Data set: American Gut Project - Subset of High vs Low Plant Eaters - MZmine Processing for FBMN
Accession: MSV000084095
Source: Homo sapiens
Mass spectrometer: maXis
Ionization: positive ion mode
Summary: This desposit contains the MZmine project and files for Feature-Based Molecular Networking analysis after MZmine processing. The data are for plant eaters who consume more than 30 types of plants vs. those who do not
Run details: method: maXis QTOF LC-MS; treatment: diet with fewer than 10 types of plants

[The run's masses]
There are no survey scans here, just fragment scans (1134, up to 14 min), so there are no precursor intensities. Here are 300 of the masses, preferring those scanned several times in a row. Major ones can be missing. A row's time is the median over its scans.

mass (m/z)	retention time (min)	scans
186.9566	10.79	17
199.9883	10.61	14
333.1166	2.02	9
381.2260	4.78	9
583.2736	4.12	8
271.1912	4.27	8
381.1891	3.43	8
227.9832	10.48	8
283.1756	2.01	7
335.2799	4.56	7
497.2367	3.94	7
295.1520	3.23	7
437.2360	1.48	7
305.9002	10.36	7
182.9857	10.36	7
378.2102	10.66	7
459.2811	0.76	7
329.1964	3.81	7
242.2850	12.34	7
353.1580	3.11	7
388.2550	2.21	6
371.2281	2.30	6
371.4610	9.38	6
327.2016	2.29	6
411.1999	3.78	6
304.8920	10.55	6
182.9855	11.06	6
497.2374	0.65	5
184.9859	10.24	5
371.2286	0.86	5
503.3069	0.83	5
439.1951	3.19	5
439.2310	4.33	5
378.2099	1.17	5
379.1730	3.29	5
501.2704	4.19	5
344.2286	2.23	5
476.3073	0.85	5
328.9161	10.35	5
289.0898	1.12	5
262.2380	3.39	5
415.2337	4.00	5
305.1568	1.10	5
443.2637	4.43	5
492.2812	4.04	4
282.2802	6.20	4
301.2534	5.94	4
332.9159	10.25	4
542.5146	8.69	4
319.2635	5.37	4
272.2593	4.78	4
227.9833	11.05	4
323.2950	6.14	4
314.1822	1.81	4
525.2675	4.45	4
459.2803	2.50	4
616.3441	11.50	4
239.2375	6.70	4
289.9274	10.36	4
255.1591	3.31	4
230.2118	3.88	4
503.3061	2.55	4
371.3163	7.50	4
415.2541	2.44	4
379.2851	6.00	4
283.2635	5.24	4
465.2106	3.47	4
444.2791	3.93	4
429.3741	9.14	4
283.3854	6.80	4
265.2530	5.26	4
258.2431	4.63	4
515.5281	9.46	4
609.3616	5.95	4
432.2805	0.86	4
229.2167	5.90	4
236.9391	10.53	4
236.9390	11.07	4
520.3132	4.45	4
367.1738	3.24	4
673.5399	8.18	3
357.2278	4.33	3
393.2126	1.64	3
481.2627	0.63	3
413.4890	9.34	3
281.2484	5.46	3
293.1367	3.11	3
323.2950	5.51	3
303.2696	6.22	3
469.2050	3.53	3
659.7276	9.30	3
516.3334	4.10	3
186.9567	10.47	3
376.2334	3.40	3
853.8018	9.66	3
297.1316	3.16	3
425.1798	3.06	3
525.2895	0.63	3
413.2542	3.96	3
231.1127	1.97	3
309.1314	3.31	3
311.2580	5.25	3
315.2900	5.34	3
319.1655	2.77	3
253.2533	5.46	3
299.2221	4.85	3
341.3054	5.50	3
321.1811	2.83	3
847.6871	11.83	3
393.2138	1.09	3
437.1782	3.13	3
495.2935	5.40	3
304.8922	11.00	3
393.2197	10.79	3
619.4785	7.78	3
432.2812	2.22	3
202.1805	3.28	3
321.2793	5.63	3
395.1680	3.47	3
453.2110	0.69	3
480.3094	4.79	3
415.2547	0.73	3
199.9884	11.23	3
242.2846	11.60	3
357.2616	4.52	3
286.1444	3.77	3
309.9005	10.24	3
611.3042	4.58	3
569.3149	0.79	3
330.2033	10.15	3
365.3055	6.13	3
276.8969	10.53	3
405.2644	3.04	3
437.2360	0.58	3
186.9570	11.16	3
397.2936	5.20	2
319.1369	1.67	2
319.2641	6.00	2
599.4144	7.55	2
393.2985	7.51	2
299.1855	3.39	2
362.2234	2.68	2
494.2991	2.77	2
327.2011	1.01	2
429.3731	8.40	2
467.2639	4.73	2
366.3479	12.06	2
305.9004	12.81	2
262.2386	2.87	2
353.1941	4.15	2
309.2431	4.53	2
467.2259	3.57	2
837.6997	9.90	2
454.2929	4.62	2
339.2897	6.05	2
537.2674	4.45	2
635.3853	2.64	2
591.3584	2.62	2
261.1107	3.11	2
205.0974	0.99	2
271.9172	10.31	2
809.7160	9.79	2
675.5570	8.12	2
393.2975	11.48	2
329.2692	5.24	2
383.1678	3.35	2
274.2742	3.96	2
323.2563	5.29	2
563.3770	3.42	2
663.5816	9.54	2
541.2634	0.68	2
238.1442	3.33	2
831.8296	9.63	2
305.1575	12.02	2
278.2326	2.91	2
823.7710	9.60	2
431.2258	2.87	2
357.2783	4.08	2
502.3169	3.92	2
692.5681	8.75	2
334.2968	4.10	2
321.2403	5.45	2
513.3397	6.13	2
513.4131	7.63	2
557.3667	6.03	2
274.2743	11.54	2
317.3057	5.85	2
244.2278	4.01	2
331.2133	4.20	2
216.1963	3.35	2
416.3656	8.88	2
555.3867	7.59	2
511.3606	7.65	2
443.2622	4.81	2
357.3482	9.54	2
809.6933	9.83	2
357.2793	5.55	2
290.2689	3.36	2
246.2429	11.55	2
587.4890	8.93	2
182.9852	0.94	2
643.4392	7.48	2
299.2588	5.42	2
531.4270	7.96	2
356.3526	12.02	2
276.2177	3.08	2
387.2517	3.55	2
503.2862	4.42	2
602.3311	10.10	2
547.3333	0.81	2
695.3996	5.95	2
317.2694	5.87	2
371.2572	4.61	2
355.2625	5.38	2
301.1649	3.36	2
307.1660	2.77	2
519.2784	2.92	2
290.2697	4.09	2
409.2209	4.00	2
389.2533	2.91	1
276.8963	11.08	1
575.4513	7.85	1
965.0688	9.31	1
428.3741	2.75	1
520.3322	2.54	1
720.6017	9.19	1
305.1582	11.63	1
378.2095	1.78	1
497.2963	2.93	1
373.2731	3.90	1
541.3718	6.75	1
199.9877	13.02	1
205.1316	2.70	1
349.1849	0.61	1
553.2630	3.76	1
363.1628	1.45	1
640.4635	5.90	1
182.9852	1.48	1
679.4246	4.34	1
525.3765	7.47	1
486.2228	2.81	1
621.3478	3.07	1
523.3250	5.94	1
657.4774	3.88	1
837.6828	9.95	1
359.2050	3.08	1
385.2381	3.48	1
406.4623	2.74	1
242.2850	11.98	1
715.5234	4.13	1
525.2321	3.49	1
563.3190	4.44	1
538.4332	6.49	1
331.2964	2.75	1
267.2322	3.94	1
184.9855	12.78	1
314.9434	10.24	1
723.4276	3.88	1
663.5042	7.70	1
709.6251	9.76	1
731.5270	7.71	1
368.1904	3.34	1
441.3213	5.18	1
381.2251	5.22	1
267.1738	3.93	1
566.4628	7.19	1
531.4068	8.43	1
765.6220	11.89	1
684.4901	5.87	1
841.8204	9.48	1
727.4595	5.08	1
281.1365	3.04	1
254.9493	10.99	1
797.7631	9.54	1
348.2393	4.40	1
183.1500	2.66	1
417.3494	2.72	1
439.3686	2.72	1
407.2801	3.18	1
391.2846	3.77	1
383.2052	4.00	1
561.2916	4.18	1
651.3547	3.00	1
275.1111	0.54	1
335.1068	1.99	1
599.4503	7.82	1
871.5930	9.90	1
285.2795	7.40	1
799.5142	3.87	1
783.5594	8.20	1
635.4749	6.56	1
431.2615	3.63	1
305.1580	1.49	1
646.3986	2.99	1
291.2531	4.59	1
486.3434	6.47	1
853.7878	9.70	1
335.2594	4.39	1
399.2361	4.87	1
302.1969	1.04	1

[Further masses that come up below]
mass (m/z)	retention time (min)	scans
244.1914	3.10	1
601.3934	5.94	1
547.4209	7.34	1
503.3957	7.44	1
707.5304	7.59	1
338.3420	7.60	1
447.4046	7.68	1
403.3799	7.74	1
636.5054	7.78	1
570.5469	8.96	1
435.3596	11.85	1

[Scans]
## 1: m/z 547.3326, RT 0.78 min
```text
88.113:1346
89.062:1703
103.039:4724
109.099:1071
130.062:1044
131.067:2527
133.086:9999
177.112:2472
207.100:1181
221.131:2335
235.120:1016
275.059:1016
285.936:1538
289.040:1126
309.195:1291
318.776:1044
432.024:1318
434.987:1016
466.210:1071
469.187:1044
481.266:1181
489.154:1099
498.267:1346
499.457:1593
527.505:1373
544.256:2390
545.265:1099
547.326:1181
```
Likely dodecaethylene glycol, OCCOCCOCCOCCOCCOCCOCCOCCOCCOCCOCCOCCO (C24H50O13, [M+H]+).

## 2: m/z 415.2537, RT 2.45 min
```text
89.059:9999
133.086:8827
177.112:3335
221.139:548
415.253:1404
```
[M+H]+ of Nonaethylene glycol (C18H38O10); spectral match. OCCOCCOCCOCCOCCOCCOCCOCCOCCO. (Organic oxygen compounds / Organooxygen compounds).
Annotated peaks:
- 415.253 = C18H39O10+ precursor
- 221.139 = C10H21O5+ from *CCOCCOCCOCCOCCO
- 177.112 = C8H17O4+ from *CCOCCOCCOCCO
- 133.086 = C6H13O3+ from *CCOCCOCCO
- 89.059 = C4H9O2+ from *CCOCCO

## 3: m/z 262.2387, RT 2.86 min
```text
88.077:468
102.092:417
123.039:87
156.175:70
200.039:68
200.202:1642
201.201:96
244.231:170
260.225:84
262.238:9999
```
Tentatively 2-[2-(2-hydroxyethoxy)ethyl-octylamino]ethanol, CCCCCCCCN(CCO)CCOCCO (C14H31NO3, [M+H]+). This scan alone may not settle the call. Confidence 0.70.
Ranked candidates for C14H31NO3 [M+H]+:
- 2-[2-(2-hydroxyethoxy)ethyl-octylamino]ethanol, CCCCCCCCN(CCO)CCOCCO: 70%
- none of these: 30%
Annotated peaks:
- 262.238 = C14H32NO3+ precursor
- 200.202 = C12H26NO+

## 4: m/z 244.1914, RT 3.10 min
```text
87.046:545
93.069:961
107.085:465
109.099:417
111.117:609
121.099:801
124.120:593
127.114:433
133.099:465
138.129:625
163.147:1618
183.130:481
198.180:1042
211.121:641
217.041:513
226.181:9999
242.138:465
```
Tentatively N-Undecanoylglycine, CCCCCCCCCCC(=O)NCC(=O)O or a related isomer (C13H25NO3, [M+H]+). Confidence 0.51.
Ranked candidates for C13H25NO3 [M+H]+:
- N-Undecanoylglycine, CCCCCCCCCCC(=O)NCC(=O)O: 36%
- none of these: 64%
Annotated peaks:
- 226.181 = C13H24NO2+
- 163.147 = C12H19+
- 111.117 = C8H15+
- 107.085 = C8H11+
- 93.069 = C7H9+

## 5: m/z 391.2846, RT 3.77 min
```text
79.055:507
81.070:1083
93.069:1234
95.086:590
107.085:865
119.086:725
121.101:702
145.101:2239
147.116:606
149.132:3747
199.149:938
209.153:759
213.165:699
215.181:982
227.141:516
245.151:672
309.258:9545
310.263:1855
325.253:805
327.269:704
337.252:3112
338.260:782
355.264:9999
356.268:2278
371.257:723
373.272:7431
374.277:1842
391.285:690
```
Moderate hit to 12-Ketolithocholic acid, CC(CCC(=O)O)C1CCC2C3CCC4CC(O)CCC4(C)C3CC(=O)C12C; C24H38O4 as [M+H]+. The formula is firmer than the structure.
Annotated peaks:
- 391.285 = C24H39O4+ precursor
- 373.272 = C24H37O3+
- 355.264 = C24H35O2+
- 337.252 = C24H33O+
- 327.269 = C23H35O+
- 309.258 = C23H33+
- 213.165 = C16H21+
- 149.132 = C11H17+
- 147.116 = C11H15+
- 145.101 = C11H13+
- 121.101 = C9H13+
- 119.086 = C9H11+
- 107.085 = C8H11+
- 95.086 = C7H11+
- 93.069 = C7H9+
- 81.070 = C6H9+

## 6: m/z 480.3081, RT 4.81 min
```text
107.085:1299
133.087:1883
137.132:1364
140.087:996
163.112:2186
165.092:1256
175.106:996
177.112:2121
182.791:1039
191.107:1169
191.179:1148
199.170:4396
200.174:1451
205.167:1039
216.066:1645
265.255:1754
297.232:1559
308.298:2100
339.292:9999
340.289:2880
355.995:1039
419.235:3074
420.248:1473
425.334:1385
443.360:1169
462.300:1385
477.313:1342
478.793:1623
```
Level 3: LPE 18:1 | C23H46NO7P | [M+H]+. The chain is known only by its carbons and double bonds.
Annotated peaks:
- 420.248 = C20H39NO6P+
- 199.170 = C12H23O2+
- 191.179 = C14H23+
- 191.107 = C12H15O2+
- 177.112 = C8H17O4+
- 165.092 = C10H13O2+
- 163.112 = C11H15O+
- 137.132 = C10H17+
- 133.087 = C6H13O3+
- 107.085 = C8H11+

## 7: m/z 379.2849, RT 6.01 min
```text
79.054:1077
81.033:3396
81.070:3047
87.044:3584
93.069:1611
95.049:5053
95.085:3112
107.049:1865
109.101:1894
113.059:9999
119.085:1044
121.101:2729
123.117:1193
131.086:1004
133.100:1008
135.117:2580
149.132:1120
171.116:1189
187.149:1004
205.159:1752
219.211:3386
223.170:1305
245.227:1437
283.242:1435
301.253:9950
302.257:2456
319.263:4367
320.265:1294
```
Tentatively Persenone A, CCCCCC=CCC=CCCCCCC=CC(=O)CC(O)COC(C)=O or a related isomer (C23H38O4, [M+H]+). Confidence 0.52.
Annotated peaks:
- 319.263 = C21H35O2+
- 301.253 = C21H33O+
- 283.242 = C21H31+
- 245.227 = C18H29+
- 219.211 = C16H27+
- 205.159 = C14H21O+
- 187.149 = C14H19+
- 171.116 = C13H15+
- 149.132 = C11H17+
- 135.117 = C10H15+
- 133.100 = C10H13+
- 131.086 = C10H11+
- 123.117 = C9H15+
- 121.101 = C9H13+
- 119.085 = C9H11+
- 113.059 = C6H9O2+
- 109.101 = C8H13+
- 107.049 = C7H7O+
- 95.085 = C7H11+
- 95.049 = C6H7O+
- 93.069 = C7H9+
- 87.044 = C4H7O2+
- 81.070 = C6H9+
- 81.033 = C5H5O+
- 79.054 = C6H7+

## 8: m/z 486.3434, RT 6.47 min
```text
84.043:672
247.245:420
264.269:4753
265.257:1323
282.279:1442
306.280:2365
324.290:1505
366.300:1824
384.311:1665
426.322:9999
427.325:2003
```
Tentatively [(2S,3S,4R)-2-acetamido-3,4-diacetyloxyoctadecyl] acetate, CCCCCCCCCCCCCCC(OC(C)=O)C(OC(C)=O)C(COC(C)=O)NC(C)=O or a related isomer (C26H47NO7, [M+H]+). Confidence 0.59. Class: Carboxylic acids and derivatives.
Annotated peaks:
- 426.322 = C24H44NO5+
- 384.311 = C22H42NO4+
- 366.300 = C22H40NO3+
- 324.290 = C20H38NO2+
- 306.280 = C20H36NO+
- 282.279 = C18H36NO+
- 264.269 = C18H34N+
- 84.043 = C4H6NO+

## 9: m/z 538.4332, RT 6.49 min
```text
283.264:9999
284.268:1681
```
Likely CCCCCCCCCCCCCCCC(=O)OCCOCCOCCOCCOCCOCCO or a close isomer (C28H56O8, [M+NH4]+). Confidence 0.72.
Annotated peaks:
- 283.264 = C18H35O2+

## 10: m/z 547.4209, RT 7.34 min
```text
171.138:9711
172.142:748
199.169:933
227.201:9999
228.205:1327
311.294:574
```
Tentatively CCCCCCCCCCCC(=O)OCCOCCOCCOCCOCCOC(=O)CCCCCCC or a related isomer (C30H58O8, [M+H]+). Confidence 0.70. Class: Glycerolipids.
Annotated peaks:
- 311.294 = C20H39O2+
- 227.201 = C14H27O2+
- 199.169 = C12H23O2+
- 171.138 = C10H19O2+

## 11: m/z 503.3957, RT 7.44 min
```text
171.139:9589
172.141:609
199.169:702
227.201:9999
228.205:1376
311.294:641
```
Tentatively CCCCCCCCCCCC(=O)OCCOCCOCCOCCOC(=O)CCCCCCC or a related isomer (C28H54O7, [M+H]+). Confidence 0.67.
Annotated peaks:
- 311.294 = C20H39O2+
- 227.201 = C14H27O2+
- 199.169 = C12H23O2+
- 171.139 = C10H19O2+

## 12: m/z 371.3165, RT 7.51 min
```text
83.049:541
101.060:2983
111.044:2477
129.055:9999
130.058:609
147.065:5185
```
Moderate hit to Di(2-ethylhexyl) adipate, CCCCC(CC)COC(=O)CCCCC(=O)OCC(CC)CCCC; C22H42O4 as [M+H]+. The formula is firmer than the structure. Compound class: Fatty Acyls.
Annotated peaks:
- 147.065 = C6H11O4+
- 129.055 = C6H9O3+
- 111.044 = C6H7O2+
- 101.060 = C5H9O2+

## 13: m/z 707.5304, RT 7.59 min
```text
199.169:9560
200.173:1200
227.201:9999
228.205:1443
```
Likely CCCCCCCCCCCC(=O)OCCOCCOCCOCCOCCOCCOCCOCCOC(=O)CCCCCCCCC or a close isomer (C38H74O11, [M+H]+). Confidence 0.75. Class: Glycerolipids.
Annotated peaks:
- 227.201 = C14H27O2+
- 199.169 = C12H23O2+

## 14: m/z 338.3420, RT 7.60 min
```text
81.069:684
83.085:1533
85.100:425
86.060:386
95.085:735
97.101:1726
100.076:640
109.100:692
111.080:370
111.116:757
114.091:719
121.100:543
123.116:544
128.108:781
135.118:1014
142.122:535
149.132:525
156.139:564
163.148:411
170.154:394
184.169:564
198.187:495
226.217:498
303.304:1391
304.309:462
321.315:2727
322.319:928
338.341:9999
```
[M+H]+ of FA 22:1 amide, C22H43NO; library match, given at the level the spectrum supports. Double-bond position and branching are not determined.
Annotated peaks:
- 338.341 = C22H44NO+ precursor
- 321.315 = C22H41O+
- 303.304 = C22H39+
- 226.217 = C14H28NO+
- 184.169 = C11H22NO+
- 170.154 = C10H20NO+
- 163.148 = C12H19+
- 156.139 = C9H18NO+
- 149.132 = C11H17+
- 142.122 = C8H16NO+
- 123.116 = C9H15+
- 121.100 = C9H13+
- 114.091 = C6H12NO+
- 111.116 = C8H15+
- 111.080 = C7H11O+
- 109.100 = C8H13+
- 100.076 = C5H10NO+
- 97.101 = C7H13+
- 95.085 = C7H11+
- 86.060 = C4H8NO+
- 85.100 = C6H13+
- 83.085 = C6H11+
- 81.069 = C6H9+

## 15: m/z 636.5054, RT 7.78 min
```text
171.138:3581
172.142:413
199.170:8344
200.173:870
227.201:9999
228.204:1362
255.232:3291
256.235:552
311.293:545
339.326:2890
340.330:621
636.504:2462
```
Likely CCCCCCCCCCCC(=O)OCCOCCOCCOCCOCCOCCOC(=O)CCCCCCCCC or a close isomer (C34H66O9, [M+NH4]+). Confidence 0.72.
Annotated peaks:
- 636.504 = C34H70NO9+ precursor
- 339.326 = C22H43O2+
- 311.293 = C20H39O2+
- 255.232 = C16H31O2+
- 227.201 = C14H27O2+
- 199.170 = C12H23O2+
- 171.138 = C10H19O2+

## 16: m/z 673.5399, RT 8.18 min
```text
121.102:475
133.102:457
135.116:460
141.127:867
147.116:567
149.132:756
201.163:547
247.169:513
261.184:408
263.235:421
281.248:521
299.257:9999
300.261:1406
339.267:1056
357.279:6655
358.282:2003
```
Tentatively CCCCCCCCC=CCCCCCCCC(=O)OC1CCC2(C)C(C1)CC(O)C1C2CC(O)C2(C)C(C(C)CCC(=O)O)CCC12 or a related isomer (C42H72O6, [M+H]+). Confidence 0.59.
Annotated peaks:
- 357.279 = C24H37O2+
- 339.267 = C24H35O+
- 299.257 = C18H35O3+
- 281.248 = C18H33O2+
- 263.235 = C18H31O+
- 261.184 = C17H25O2+
- 247.169 = C16H23O2+
- 201.163 = C15H21+
- 149.132 = C11H17+
- 147.116 = C11H15+
- 141.127 = C9H17O+
- 135.116 = C10H15+
- 133.102 = C10H13+
- 121.102 = C9H13+

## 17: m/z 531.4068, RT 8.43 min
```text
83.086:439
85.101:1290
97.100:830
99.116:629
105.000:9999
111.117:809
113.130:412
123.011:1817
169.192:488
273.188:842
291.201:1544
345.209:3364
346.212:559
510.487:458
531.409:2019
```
Level 2: C30H58O5S | [M+H]+ | CCCCCCCCCCCCOC(=O)CCSCCC(=O)OCCCCCCC(O)CCCCC Chain isomers are possible. Belongs to Organic acids and derivatives > Carboxylic acids and derivatives.
Annotated peaks:
- 531.409 = C30H59O5S+ precursor
- 345.209 = C18H33O4S+
- 273.188 = C15H29O2S+
- 123.011 = C3H7O3S+
- 111.117 = C8H15+
- 105.000 = C3H5O2S+
- 99.116 = C7H15+
- 85.101 = C6H13+
- 83.086 = C6H11+

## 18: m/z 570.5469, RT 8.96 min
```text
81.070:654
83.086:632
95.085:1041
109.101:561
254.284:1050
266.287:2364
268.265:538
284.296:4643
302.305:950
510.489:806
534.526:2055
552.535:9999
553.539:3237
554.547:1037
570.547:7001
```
Tentatively the lipid Cer 35:0;O3 (C35H71NO4, [M+H]+). Confidence 0.51.
Annotated peaks:
- 570.547 = C35H72NO4+ precursor
- 552.535 = C35H70NO3+
- 534.526 = C35H68NO2+
- 510.489 = C32H64NO3+
- 302.305 = C18H40NO2+
- 284.296 = C18H38NO+
- 254.284 = C17H36N+
- 109.101 = C8H13+
- 95.085 = C7H11+
- 83.086 = C6H11+
- 81.070 = C6H9+

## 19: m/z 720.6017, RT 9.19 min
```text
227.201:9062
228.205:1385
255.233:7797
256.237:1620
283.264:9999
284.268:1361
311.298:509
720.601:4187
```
Likely CCCCCCCCCCCCCCCC(=O)OCCOCCOCCOCCOCCOCCOC(=O)CCCCCCCCCCC or a close isomer (C40H78O9, [M+NH4]+). Confidence 0.76.
Annotated peaks:
- 720.601 = C40H82NO9+ precursor
- 283.264 = C18H35O2+
- 255.233 = C16H31O2+
- 227.201 = C14H27O2+

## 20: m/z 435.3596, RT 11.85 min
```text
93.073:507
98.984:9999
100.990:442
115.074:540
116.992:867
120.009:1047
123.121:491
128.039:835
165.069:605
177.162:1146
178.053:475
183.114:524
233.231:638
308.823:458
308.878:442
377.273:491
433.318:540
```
Tentatively Tris(2-ethylhexyl)phosphate, CCCCC(CC)COP(=O)(OCC(CC)CCCC)OCC(CC)CCCC or a related isomer (C24H51O4P, [M+H]+). Confidence 0.60.
Ranked candidates for C24H51O4P [M+H]+:
- Tris(2-ethylhexyl)phosphate, CCCCC(CC)COP(=O)(OCC(CC)CCCC)OCC(CC)CCCC: 39%
- didodecyl hydrogen phosphate, CCCCCCCCCCCCOP(=O)(O)OCCCCCCCCCCCC: 4%
- trioctyl phosphate, CCCCCCCCOP(=O)(OCCCCCCCC)OCCCCCCCC: 3%
- none of these: 54%
Annotated peaks:
- 183.114 = C7H20O3P+
- 98.984 = H4O4P+

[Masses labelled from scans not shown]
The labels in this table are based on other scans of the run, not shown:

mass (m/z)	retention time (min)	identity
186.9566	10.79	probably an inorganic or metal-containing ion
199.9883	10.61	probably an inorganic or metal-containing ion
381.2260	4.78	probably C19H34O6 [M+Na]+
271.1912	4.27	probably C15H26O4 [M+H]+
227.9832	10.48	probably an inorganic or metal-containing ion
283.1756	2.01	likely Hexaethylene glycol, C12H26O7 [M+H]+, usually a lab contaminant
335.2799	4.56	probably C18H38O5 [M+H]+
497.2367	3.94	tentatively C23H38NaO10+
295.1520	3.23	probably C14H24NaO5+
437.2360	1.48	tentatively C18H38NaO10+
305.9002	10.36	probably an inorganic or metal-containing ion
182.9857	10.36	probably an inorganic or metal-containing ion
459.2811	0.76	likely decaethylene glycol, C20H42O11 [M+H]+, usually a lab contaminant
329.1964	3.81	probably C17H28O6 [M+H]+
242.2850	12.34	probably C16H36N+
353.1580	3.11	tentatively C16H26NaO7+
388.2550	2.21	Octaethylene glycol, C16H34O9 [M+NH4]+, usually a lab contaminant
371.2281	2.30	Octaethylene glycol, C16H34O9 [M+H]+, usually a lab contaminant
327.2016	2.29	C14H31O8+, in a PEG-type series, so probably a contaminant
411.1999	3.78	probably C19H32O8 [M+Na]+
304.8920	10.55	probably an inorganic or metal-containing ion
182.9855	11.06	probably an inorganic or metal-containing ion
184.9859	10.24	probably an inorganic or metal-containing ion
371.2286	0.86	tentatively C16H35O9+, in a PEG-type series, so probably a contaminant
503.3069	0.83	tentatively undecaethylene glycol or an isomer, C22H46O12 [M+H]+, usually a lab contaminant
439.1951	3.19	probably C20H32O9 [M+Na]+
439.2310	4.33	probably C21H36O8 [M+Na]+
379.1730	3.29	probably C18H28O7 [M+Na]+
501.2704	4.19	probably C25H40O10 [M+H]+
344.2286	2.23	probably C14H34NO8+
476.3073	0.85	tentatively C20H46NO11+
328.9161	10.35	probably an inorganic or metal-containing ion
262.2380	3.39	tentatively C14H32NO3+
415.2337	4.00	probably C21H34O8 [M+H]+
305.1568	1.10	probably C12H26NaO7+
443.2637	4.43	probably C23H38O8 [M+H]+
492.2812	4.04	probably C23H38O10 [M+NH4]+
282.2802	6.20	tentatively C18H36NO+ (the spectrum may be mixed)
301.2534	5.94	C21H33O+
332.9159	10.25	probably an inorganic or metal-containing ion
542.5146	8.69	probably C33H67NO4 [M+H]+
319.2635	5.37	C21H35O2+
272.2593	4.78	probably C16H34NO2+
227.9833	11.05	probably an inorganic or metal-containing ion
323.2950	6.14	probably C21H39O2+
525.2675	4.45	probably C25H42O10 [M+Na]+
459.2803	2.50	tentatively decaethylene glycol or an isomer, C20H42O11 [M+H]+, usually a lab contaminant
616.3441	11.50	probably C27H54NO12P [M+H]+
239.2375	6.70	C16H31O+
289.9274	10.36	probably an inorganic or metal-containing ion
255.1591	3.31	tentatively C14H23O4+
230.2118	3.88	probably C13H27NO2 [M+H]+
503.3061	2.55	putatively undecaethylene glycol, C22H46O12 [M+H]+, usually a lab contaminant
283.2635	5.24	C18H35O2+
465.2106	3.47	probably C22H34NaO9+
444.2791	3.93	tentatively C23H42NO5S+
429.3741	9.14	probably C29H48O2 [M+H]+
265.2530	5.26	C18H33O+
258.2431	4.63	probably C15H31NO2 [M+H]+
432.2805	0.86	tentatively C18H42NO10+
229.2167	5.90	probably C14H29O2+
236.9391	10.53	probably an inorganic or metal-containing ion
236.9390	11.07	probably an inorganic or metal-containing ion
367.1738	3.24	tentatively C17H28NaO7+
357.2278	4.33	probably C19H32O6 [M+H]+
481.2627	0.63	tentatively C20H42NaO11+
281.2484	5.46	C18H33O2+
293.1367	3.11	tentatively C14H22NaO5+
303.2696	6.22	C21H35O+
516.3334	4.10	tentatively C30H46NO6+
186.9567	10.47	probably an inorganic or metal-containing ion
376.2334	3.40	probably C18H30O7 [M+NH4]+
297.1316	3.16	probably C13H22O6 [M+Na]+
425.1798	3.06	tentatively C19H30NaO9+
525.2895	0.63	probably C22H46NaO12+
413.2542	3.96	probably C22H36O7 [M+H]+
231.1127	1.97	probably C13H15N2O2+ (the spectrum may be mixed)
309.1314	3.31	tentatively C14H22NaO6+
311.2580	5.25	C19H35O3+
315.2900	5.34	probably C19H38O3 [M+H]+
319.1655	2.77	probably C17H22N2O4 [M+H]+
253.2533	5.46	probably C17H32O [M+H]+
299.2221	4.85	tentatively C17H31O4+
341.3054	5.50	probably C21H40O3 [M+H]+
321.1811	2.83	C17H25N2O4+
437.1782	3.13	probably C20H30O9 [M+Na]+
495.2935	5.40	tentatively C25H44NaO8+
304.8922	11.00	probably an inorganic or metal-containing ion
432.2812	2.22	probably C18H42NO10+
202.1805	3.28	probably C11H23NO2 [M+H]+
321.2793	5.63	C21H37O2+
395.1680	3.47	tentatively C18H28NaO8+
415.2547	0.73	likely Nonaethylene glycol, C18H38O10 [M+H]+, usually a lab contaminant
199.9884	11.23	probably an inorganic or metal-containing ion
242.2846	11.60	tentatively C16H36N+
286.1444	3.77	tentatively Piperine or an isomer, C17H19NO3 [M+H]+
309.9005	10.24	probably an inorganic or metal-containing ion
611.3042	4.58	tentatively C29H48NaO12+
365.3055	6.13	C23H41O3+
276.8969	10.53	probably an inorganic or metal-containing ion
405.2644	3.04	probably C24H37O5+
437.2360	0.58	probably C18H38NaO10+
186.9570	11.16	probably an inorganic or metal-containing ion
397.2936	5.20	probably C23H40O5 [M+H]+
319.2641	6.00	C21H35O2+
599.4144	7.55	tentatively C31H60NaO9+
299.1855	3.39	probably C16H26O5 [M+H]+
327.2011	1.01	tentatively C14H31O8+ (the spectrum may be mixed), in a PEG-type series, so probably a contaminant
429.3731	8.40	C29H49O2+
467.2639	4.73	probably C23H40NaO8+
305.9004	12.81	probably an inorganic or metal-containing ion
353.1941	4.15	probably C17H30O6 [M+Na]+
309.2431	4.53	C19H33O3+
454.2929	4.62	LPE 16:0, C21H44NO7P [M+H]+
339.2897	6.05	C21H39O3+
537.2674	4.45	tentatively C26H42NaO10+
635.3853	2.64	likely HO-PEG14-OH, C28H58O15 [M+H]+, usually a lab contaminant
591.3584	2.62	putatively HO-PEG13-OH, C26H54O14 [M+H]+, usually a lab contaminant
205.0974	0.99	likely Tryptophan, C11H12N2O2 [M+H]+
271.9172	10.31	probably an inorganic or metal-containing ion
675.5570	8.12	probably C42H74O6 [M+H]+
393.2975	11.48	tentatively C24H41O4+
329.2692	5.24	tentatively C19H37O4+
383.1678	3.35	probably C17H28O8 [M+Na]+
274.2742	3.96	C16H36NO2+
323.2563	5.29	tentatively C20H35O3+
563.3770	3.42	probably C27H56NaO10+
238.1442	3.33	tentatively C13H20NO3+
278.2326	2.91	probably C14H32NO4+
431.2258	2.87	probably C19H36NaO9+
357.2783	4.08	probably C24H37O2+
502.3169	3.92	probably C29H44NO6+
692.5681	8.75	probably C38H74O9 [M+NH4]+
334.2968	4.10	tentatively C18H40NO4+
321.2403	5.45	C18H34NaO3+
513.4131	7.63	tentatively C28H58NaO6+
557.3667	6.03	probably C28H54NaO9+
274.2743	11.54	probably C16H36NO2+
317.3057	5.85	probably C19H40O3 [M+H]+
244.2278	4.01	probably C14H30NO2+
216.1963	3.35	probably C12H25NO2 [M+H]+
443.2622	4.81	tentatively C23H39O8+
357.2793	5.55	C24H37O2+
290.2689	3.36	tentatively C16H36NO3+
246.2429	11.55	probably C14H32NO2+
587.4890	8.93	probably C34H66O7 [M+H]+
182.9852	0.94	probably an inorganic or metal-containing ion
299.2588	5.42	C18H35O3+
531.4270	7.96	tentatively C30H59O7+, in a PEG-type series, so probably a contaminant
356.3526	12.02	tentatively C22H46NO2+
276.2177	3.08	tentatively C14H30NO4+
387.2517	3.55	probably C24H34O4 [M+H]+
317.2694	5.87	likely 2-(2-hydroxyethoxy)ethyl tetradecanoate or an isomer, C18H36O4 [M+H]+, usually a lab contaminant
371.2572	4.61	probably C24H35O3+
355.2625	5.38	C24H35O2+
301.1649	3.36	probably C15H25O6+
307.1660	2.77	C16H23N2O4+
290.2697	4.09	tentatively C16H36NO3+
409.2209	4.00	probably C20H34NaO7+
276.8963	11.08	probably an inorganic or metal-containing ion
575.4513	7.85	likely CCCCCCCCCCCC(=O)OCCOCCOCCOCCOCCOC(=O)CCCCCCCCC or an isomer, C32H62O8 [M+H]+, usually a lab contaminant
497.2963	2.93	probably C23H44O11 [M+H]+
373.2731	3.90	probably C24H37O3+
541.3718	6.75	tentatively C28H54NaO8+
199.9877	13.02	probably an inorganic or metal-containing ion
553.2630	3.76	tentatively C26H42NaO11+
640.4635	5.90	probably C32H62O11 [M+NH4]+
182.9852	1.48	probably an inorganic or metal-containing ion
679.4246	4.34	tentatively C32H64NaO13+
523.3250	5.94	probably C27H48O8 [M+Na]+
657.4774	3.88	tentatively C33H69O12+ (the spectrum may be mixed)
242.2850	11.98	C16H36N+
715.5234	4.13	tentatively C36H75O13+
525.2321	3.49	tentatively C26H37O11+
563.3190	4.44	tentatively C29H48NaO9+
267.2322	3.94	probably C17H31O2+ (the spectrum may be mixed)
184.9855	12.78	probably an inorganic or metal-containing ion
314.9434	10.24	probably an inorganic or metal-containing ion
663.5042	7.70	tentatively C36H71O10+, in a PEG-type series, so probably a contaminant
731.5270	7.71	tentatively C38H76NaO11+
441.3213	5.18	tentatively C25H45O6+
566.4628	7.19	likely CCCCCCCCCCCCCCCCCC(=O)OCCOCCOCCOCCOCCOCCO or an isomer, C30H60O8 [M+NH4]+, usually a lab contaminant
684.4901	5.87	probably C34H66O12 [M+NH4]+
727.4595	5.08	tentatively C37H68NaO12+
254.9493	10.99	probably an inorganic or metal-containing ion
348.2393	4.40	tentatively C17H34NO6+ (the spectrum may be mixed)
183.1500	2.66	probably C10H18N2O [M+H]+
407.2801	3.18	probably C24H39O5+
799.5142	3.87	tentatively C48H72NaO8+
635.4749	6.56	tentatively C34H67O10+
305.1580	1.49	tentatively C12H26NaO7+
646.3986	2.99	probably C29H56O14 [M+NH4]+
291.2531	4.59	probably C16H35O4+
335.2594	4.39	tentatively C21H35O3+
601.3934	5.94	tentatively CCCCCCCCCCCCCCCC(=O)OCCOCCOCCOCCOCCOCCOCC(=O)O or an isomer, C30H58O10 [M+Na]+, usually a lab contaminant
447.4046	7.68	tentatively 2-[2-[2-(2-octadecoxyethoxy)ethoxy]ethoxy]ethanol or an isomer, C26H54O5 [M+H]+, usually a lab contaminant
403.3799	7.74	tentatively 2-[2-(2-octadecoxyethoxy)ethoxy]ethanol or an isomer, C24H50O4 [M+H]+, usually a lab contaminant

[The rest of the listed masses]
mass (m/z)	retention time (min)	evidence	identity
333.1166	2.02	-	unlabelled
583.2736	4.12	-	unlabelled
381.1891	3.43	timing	probably [M+Na]+ of the molecule that gives 376.2334 (C18H30O7)
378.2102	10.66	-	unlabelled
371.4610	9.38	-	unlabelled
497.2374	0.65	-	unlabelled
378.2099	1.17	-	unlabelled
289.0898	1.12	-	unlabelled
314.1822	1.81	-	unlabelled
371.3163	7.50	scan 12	tentatively Di(2-ethylhexyl) adipate or an isomer, C22H42O4 [M+H]+, usually a lab contaminant
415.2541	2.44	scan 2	putatively Nonaethylene glycol, C18H38O10 [M+H]+, usually a lab contaminant
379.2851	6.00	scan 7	tentatively Persenone A or an isomer, C23H38O4 [M+H]+
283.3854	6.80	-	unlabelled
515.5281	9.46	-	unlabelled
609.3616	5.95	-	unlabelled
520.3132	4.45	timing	probably [M+NH4]+ of the molecule that gives 525.2675 (C25H42O10)
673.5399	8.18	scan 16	tentatively CCCCCCCCC=CCCCCCCCC(=O)OC1CCC2(C)C(C1)CC(O)C1C2CC(O)C2(C)C(C(C)CCC(=O)O)CCC12 or an isomer, C42H72O6 [M+H]+
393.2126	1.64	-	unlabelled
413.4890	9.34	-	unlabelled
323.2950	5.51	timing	probably [M+H-H2O]+ of the molecule that gives 341.3054 (C21H40O3)
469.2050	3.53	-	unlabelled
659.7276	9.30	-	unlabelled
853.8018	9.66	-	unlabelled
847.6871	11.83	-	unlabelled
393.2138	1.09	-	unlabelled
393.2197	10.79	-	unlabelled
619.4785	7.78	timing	probably [M+H]+ of the molecule that gives 636.5054 (C34H66O9), usually a lab contaminant
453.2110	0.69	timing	probably [M+K]+ of the molecule that gives 415.2547 (likely Nonaethylene glycol), usually a lab contaminant
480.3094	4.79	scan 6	LPE 18:1, C23H46NO7P [M+H]+
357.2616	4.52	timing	probably [M+Na]+ of the molecule that gives 335.2799 (C18H38O5)
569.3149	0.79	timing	probably [M+Na]+ of the molecule that gives 547.3333 (likely dodecaethylene glycol), usually a lab contaminant
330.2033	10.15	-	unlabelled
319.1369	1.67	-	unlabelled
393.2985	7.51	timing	probably [M+Na]+ of the molecule that gives 371.3163 (tentatively Di(2-ethylhexyl) adipate or an isomer), usually a lab contaminant
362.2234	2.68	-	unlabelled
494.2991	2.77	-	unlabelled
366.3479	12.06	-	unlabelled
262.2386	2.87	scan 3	tentatively 2-[2-(2-hydroxyethoxy)ethyl-octylamino]ethanol, C14H31NO3 [M+H]+, usually a lab contaminant
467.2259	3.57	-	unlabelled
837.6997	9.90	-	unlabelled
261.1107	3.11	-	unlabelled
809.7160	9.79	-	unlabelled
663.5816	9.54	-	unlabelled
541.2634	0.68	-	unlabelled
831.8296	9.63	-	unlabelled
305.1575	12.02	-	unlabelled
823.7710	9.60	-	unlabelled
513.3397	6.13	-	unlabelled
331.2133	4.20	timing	probably [M+H]+ of the molecule that gives 353.1941 (C17H30O6)
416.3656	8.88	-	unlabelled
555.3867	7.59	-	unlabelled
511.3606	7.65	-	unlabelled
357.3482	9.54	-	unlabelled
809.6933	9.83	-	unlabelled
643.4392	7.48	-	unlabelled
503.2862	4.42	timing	probably [M+H]+ of the molecule that gives 525.2675 (C25H42O10)
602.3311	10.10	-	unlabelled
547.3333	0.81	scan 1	likely dodecaethylene glycol, C24H50O13 [M+H]+, usually a lab contaminant
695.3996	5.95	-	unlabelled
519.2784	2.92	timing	probably [M+Na]+ of the molecule that gives 497.2963 (C23H44O11)
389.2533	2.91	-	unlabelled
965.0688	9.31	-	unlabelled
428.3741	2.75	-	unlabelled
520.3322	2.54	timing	probably [M+NH4]+ of the molecule that gives 503.3061 (putatively undecaethylene glycol), usually a lab contaminant
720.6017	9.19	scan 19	likely CCCCCCCCCCCCCCCC(=O)OCCOCCOCCOCCOCCOCCOC(=O)CCCCCCCCCCC or an isomer, C40H78O9 [M+NH4]+, usually a lab contaminant
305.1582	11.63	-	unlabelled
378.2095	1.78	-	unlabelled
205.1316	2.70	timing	probably [M+Na]+ of the molecule that gives 183.1500 (C10H18N2O)
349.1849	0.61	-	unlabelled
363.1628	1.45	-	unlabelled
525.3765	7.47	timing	probably [M+Na]+ of the molecule that gives 503.3957 (tentatively CCCCCCCCCCCC(=O)OCCOCCOCCOCCOC(=O)CCCCCCC or an isomer), usually a lab contaminant
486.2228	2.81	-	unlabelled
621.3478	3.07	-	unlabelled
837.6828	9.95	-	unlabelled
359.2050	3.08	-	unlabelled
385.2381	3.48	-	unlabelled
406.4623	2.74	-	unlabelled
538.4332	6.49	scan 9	likely CCCCCCCCCCCCCCCC(=O)OCCOCCOCCOCCOCCOCCO or an isomer, C28H56O8 [M+NH4]+, usually a lab contaminant
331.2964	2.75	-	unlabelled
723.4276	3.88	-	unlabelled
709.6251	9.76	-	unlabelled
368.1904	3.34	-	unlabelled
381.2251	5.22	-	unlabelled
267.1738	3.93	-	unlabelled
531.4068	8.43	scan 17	putatively CCCCCCCCCCCCOC(=O)CCSCCC(=O)OCCCCCCC(O)CCCCC or an isomer, C30H58O5S [M+H]+, usually a lab contaminant
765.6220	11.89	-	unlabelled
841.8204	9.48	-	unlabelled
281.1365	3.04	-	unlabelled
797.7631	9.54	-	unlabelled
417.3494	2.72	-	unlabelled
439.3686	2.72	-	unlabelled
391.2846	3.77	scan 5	tentatively 12-Ketolithocholic acid or an isomer, C24H38O4 [M+H]+
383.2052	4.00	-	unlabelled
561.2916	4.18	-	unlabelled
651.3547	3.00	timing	probably [M+Na]+ of the molecule that gives 646.3986 (C29H56O14)
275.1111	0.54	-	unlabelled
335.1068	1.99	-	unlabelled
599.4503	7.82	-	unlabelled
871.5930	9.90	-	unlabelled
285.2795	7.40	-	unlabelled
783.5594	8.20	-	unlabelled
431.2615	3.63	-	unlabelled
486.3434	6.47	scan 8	tentatively [(2S,3S,4R)-2-acetamido-3,4-diacetyloxyoctadecyl] acetate or an isomer, C26H47NO7 [M+H]+
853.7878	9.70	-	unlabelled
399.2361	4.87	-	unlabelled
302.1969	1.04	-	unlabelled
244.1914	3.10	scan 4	tentatively N-Undecanoylglycine or an isomer, C13H25NO3 [M+H]+
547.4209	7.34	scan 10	tentatively CCCCCCCCCCCC(=O)OCCOCCOCCOCCOCCOC(=O)CCCCCCC or an isomer, C30H58O8 [M+H]+, usually a lab contaminant
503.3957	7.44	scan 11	tentatively CCCCCCCCCCCC(=O)OCCOCCOCCOCCOC(=O)CCCCCCC or an isomer, C28H54O7 [M+H]+, usually a lab contaminant
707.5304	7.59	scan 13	likely CCCCCCCCCCCC(=O)OCCOCCOCCOCCOCCOCCOCCOCCOC(=O)CCCCCCCCC or an isomer, C38H74O11 [M+H]+, usually a lab contaminant
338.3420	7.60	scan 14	putatively FA 22:1 amide, C22H43NO [M+H]+, usually a lab contaminant
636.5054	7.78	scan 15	likely CCCCCCCCCCCC(=O)OCCOCCOCCOCCOCCOCCOC(=O)CCCCCCCCC or an isomer, C34H66O9 [M+NH4]+, usually a lab contaminant
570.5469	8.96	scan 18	tentatively Cer 35:0;O3, C35H71NO4 [M+H]+
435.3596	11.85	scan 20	tentatively Tris(2-ethylhexyl)phosphate or an isomer, C24H51O4P [M+H]+, usually a lab contaminant

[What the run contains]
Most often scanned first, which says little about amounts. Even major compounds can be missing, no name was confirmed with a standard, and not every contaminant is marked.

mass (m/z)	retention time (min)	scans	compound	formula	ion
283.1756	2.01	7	likely Hexaethylene glycol, usually a lab contaminant	C12H26O7	[M+H]+
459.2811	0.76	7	likely decaethylene glycol, usually a lab contaminant	C20H42O11	[M+H]+
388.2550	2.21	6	Octaethylene glycol, usually a lab contaminant	C16H34O9	[M+NH4]+
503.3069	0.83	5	tentatively undecaethylene glycol or an isomer, usually a lab contaminant	C22H46O12	[M+H]+
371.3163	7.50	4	tentatively Di(2-ethylhexyl) adipate or an isomer, usually a lab contaminant	C22H42O4	[M+H]+
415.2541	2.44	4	putatively Nonaethylene glycol, usually a lab contaminant	C18H38O10	[M+H]+
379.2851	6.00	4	tentatively Persenone A or an isomer	C23H38O4	[M+H]+
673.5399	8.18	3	tentatively CCCCCCCCC=CCCCCCCCC(=O)OC1CCC2(C)C(C1)CC(O)C1C2CC(O)C2(C)C(C(C)CCC(=O)O)CCC12 or an isomer	C42H72O6	[M+H]+
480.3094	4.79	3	LPE 18:1	C23H46NO7P	[M+H]+
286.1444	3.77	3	tentatively Piperine or an isomer	C17H19NO3	[M+H]+
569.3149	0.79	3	likely dodecaethylene glycol, usually a lab contaminant	C24H50O13	probably [M+Na]+
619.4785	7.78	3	likely CCCCCCCCCCCC(=O)OCCOCCOCCOCCOCCOCCOC(=O)CCCCCCCCC or an isomer, usually a lab contaminant	C34H66O9	probably [M+H]+
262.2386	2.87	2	tentatively 2-[2-(2-hydroxyethoxy)ethyl-octylamino]ethanol, usually a lab contaminant	C14H31NO3	[M+H]+
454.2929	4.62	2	LPE 16:0	C21H44NO7P	[M+H]+
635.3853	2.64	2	likely HO-PEG14-OH, usually a lab contaminant	C28H58O15	[M+H]+
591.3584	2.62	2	putatively HO-PEG13-OH, usually a lab contaminant	C26H54O14	[M+H]+
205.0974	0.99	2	likely Tryptophan	C11H12N2O2	[M+H]+
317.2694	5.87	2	likely 2-(2-hydroxyethoxy)ethyl tetradecanoate or an isomer, usually a lab contaminant	C18H36O4	[M+H]+
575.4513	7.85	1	likely CCCCCCCCCCCC(=O)OCCOCCOCCOCCOCCOC(=O)CCCCCCCCC or an isomer, usually a lab contaminant	C32H62O8	[M+H]+
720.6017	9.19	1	likely CCCCCCCCCCCCCCCC(=O)OCCOCCOCCOCCOCCOCCOC(=O)CCCCCCCCCCC or an isomer, usually a lab contaminant	C40H78O9	[M+NH4]+
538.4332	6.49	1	likely CCCCCCCCCCCCCCCC(=O)OCCOCCOCCOCCOCCOCCO or an isomer, usually a lab contaminant	C28H56O8	[M+NH4]+
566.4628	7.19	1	likely CCCCCCCCCCCCCCCCCC(=O)OCCOCCOCCOCCOCCOCCO or an isomer, usually a lab contaminant	C30H60O8	[M+NH4]+
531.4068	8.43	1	putatively CCCCCCCCCCCCOC(=O)CCSCCC(=O)OCCCCCCC(O)CCCCC or an isomer, usually a lab contaminant	C30H58O5S	[M+H]+
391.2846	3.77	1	tentatively 12-Ketolithocholic acid or an isomer	C24H38O4	[M+H]+
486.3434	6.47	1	tentatively [(2S,3S,4R)-2-acetamido-3,4-diacetyloxyoctadecyl] acetate or an isomer	C26H47NO7	[M+H]+
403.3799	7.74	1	tentatively 2-[2-(2-octadecoxyethoxy)ethoxy]ethanol or an isomer, usually a lab contaminant	C24H50O4	[M+H]+
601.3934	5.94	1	tentatively CCCCCCCCCCCCCCCC(=O)OCCOCCOCCOCCOCCOCCOCC(=O)O or an isomer, usually a lab contaminant	C30H58O10	[M+Na]+
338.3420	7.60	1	putatively FA 22:1 amide, usually a lab contaminant	C22H43NO	[M+H]+
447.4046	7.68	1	tentatively 2-[2-[2-(2-octadecoxyethoxy)ethoxy]ethoxy]ethanol or an isomer, usually a lab contaminant	C26H54O5	[M+H]+
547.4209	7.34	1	tentatively CCCCCCCCCCCC(=O)OCCOCCOCCOCCOCCOC(=O)CCCCCCC or an isomer, usually a lab contaminant	C30H58O8	[M+H]+
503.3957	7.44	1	tentatively CCCCCCCCCCCC(=O)OCCOCCOCCOCCOC(=O)CCCCCCC or an isomer, usually a lab contaminant	C28H54O7	[M+H]+
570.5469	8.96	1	tentatively Cer 35:0;O3	C35H71NO4	[M+H]+
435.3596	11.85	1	tentatively Tris(2-ethylhexyl)phosphate or an isomer, usually a lab contaminant	C24H51O4P	[M+H]+
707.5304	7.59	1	likely CCCCCCCCCCCC(=O)OCCOCCOCCOCCOCCOCCOCCOCCOC(=O)CCCCCCCCC or an isomer, usually a lab contaminant	C38H74O11	[M+H]+
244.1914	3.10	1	tentatively N-Undecanoylglycine or an isomer	C13H25NO3	[M+H]+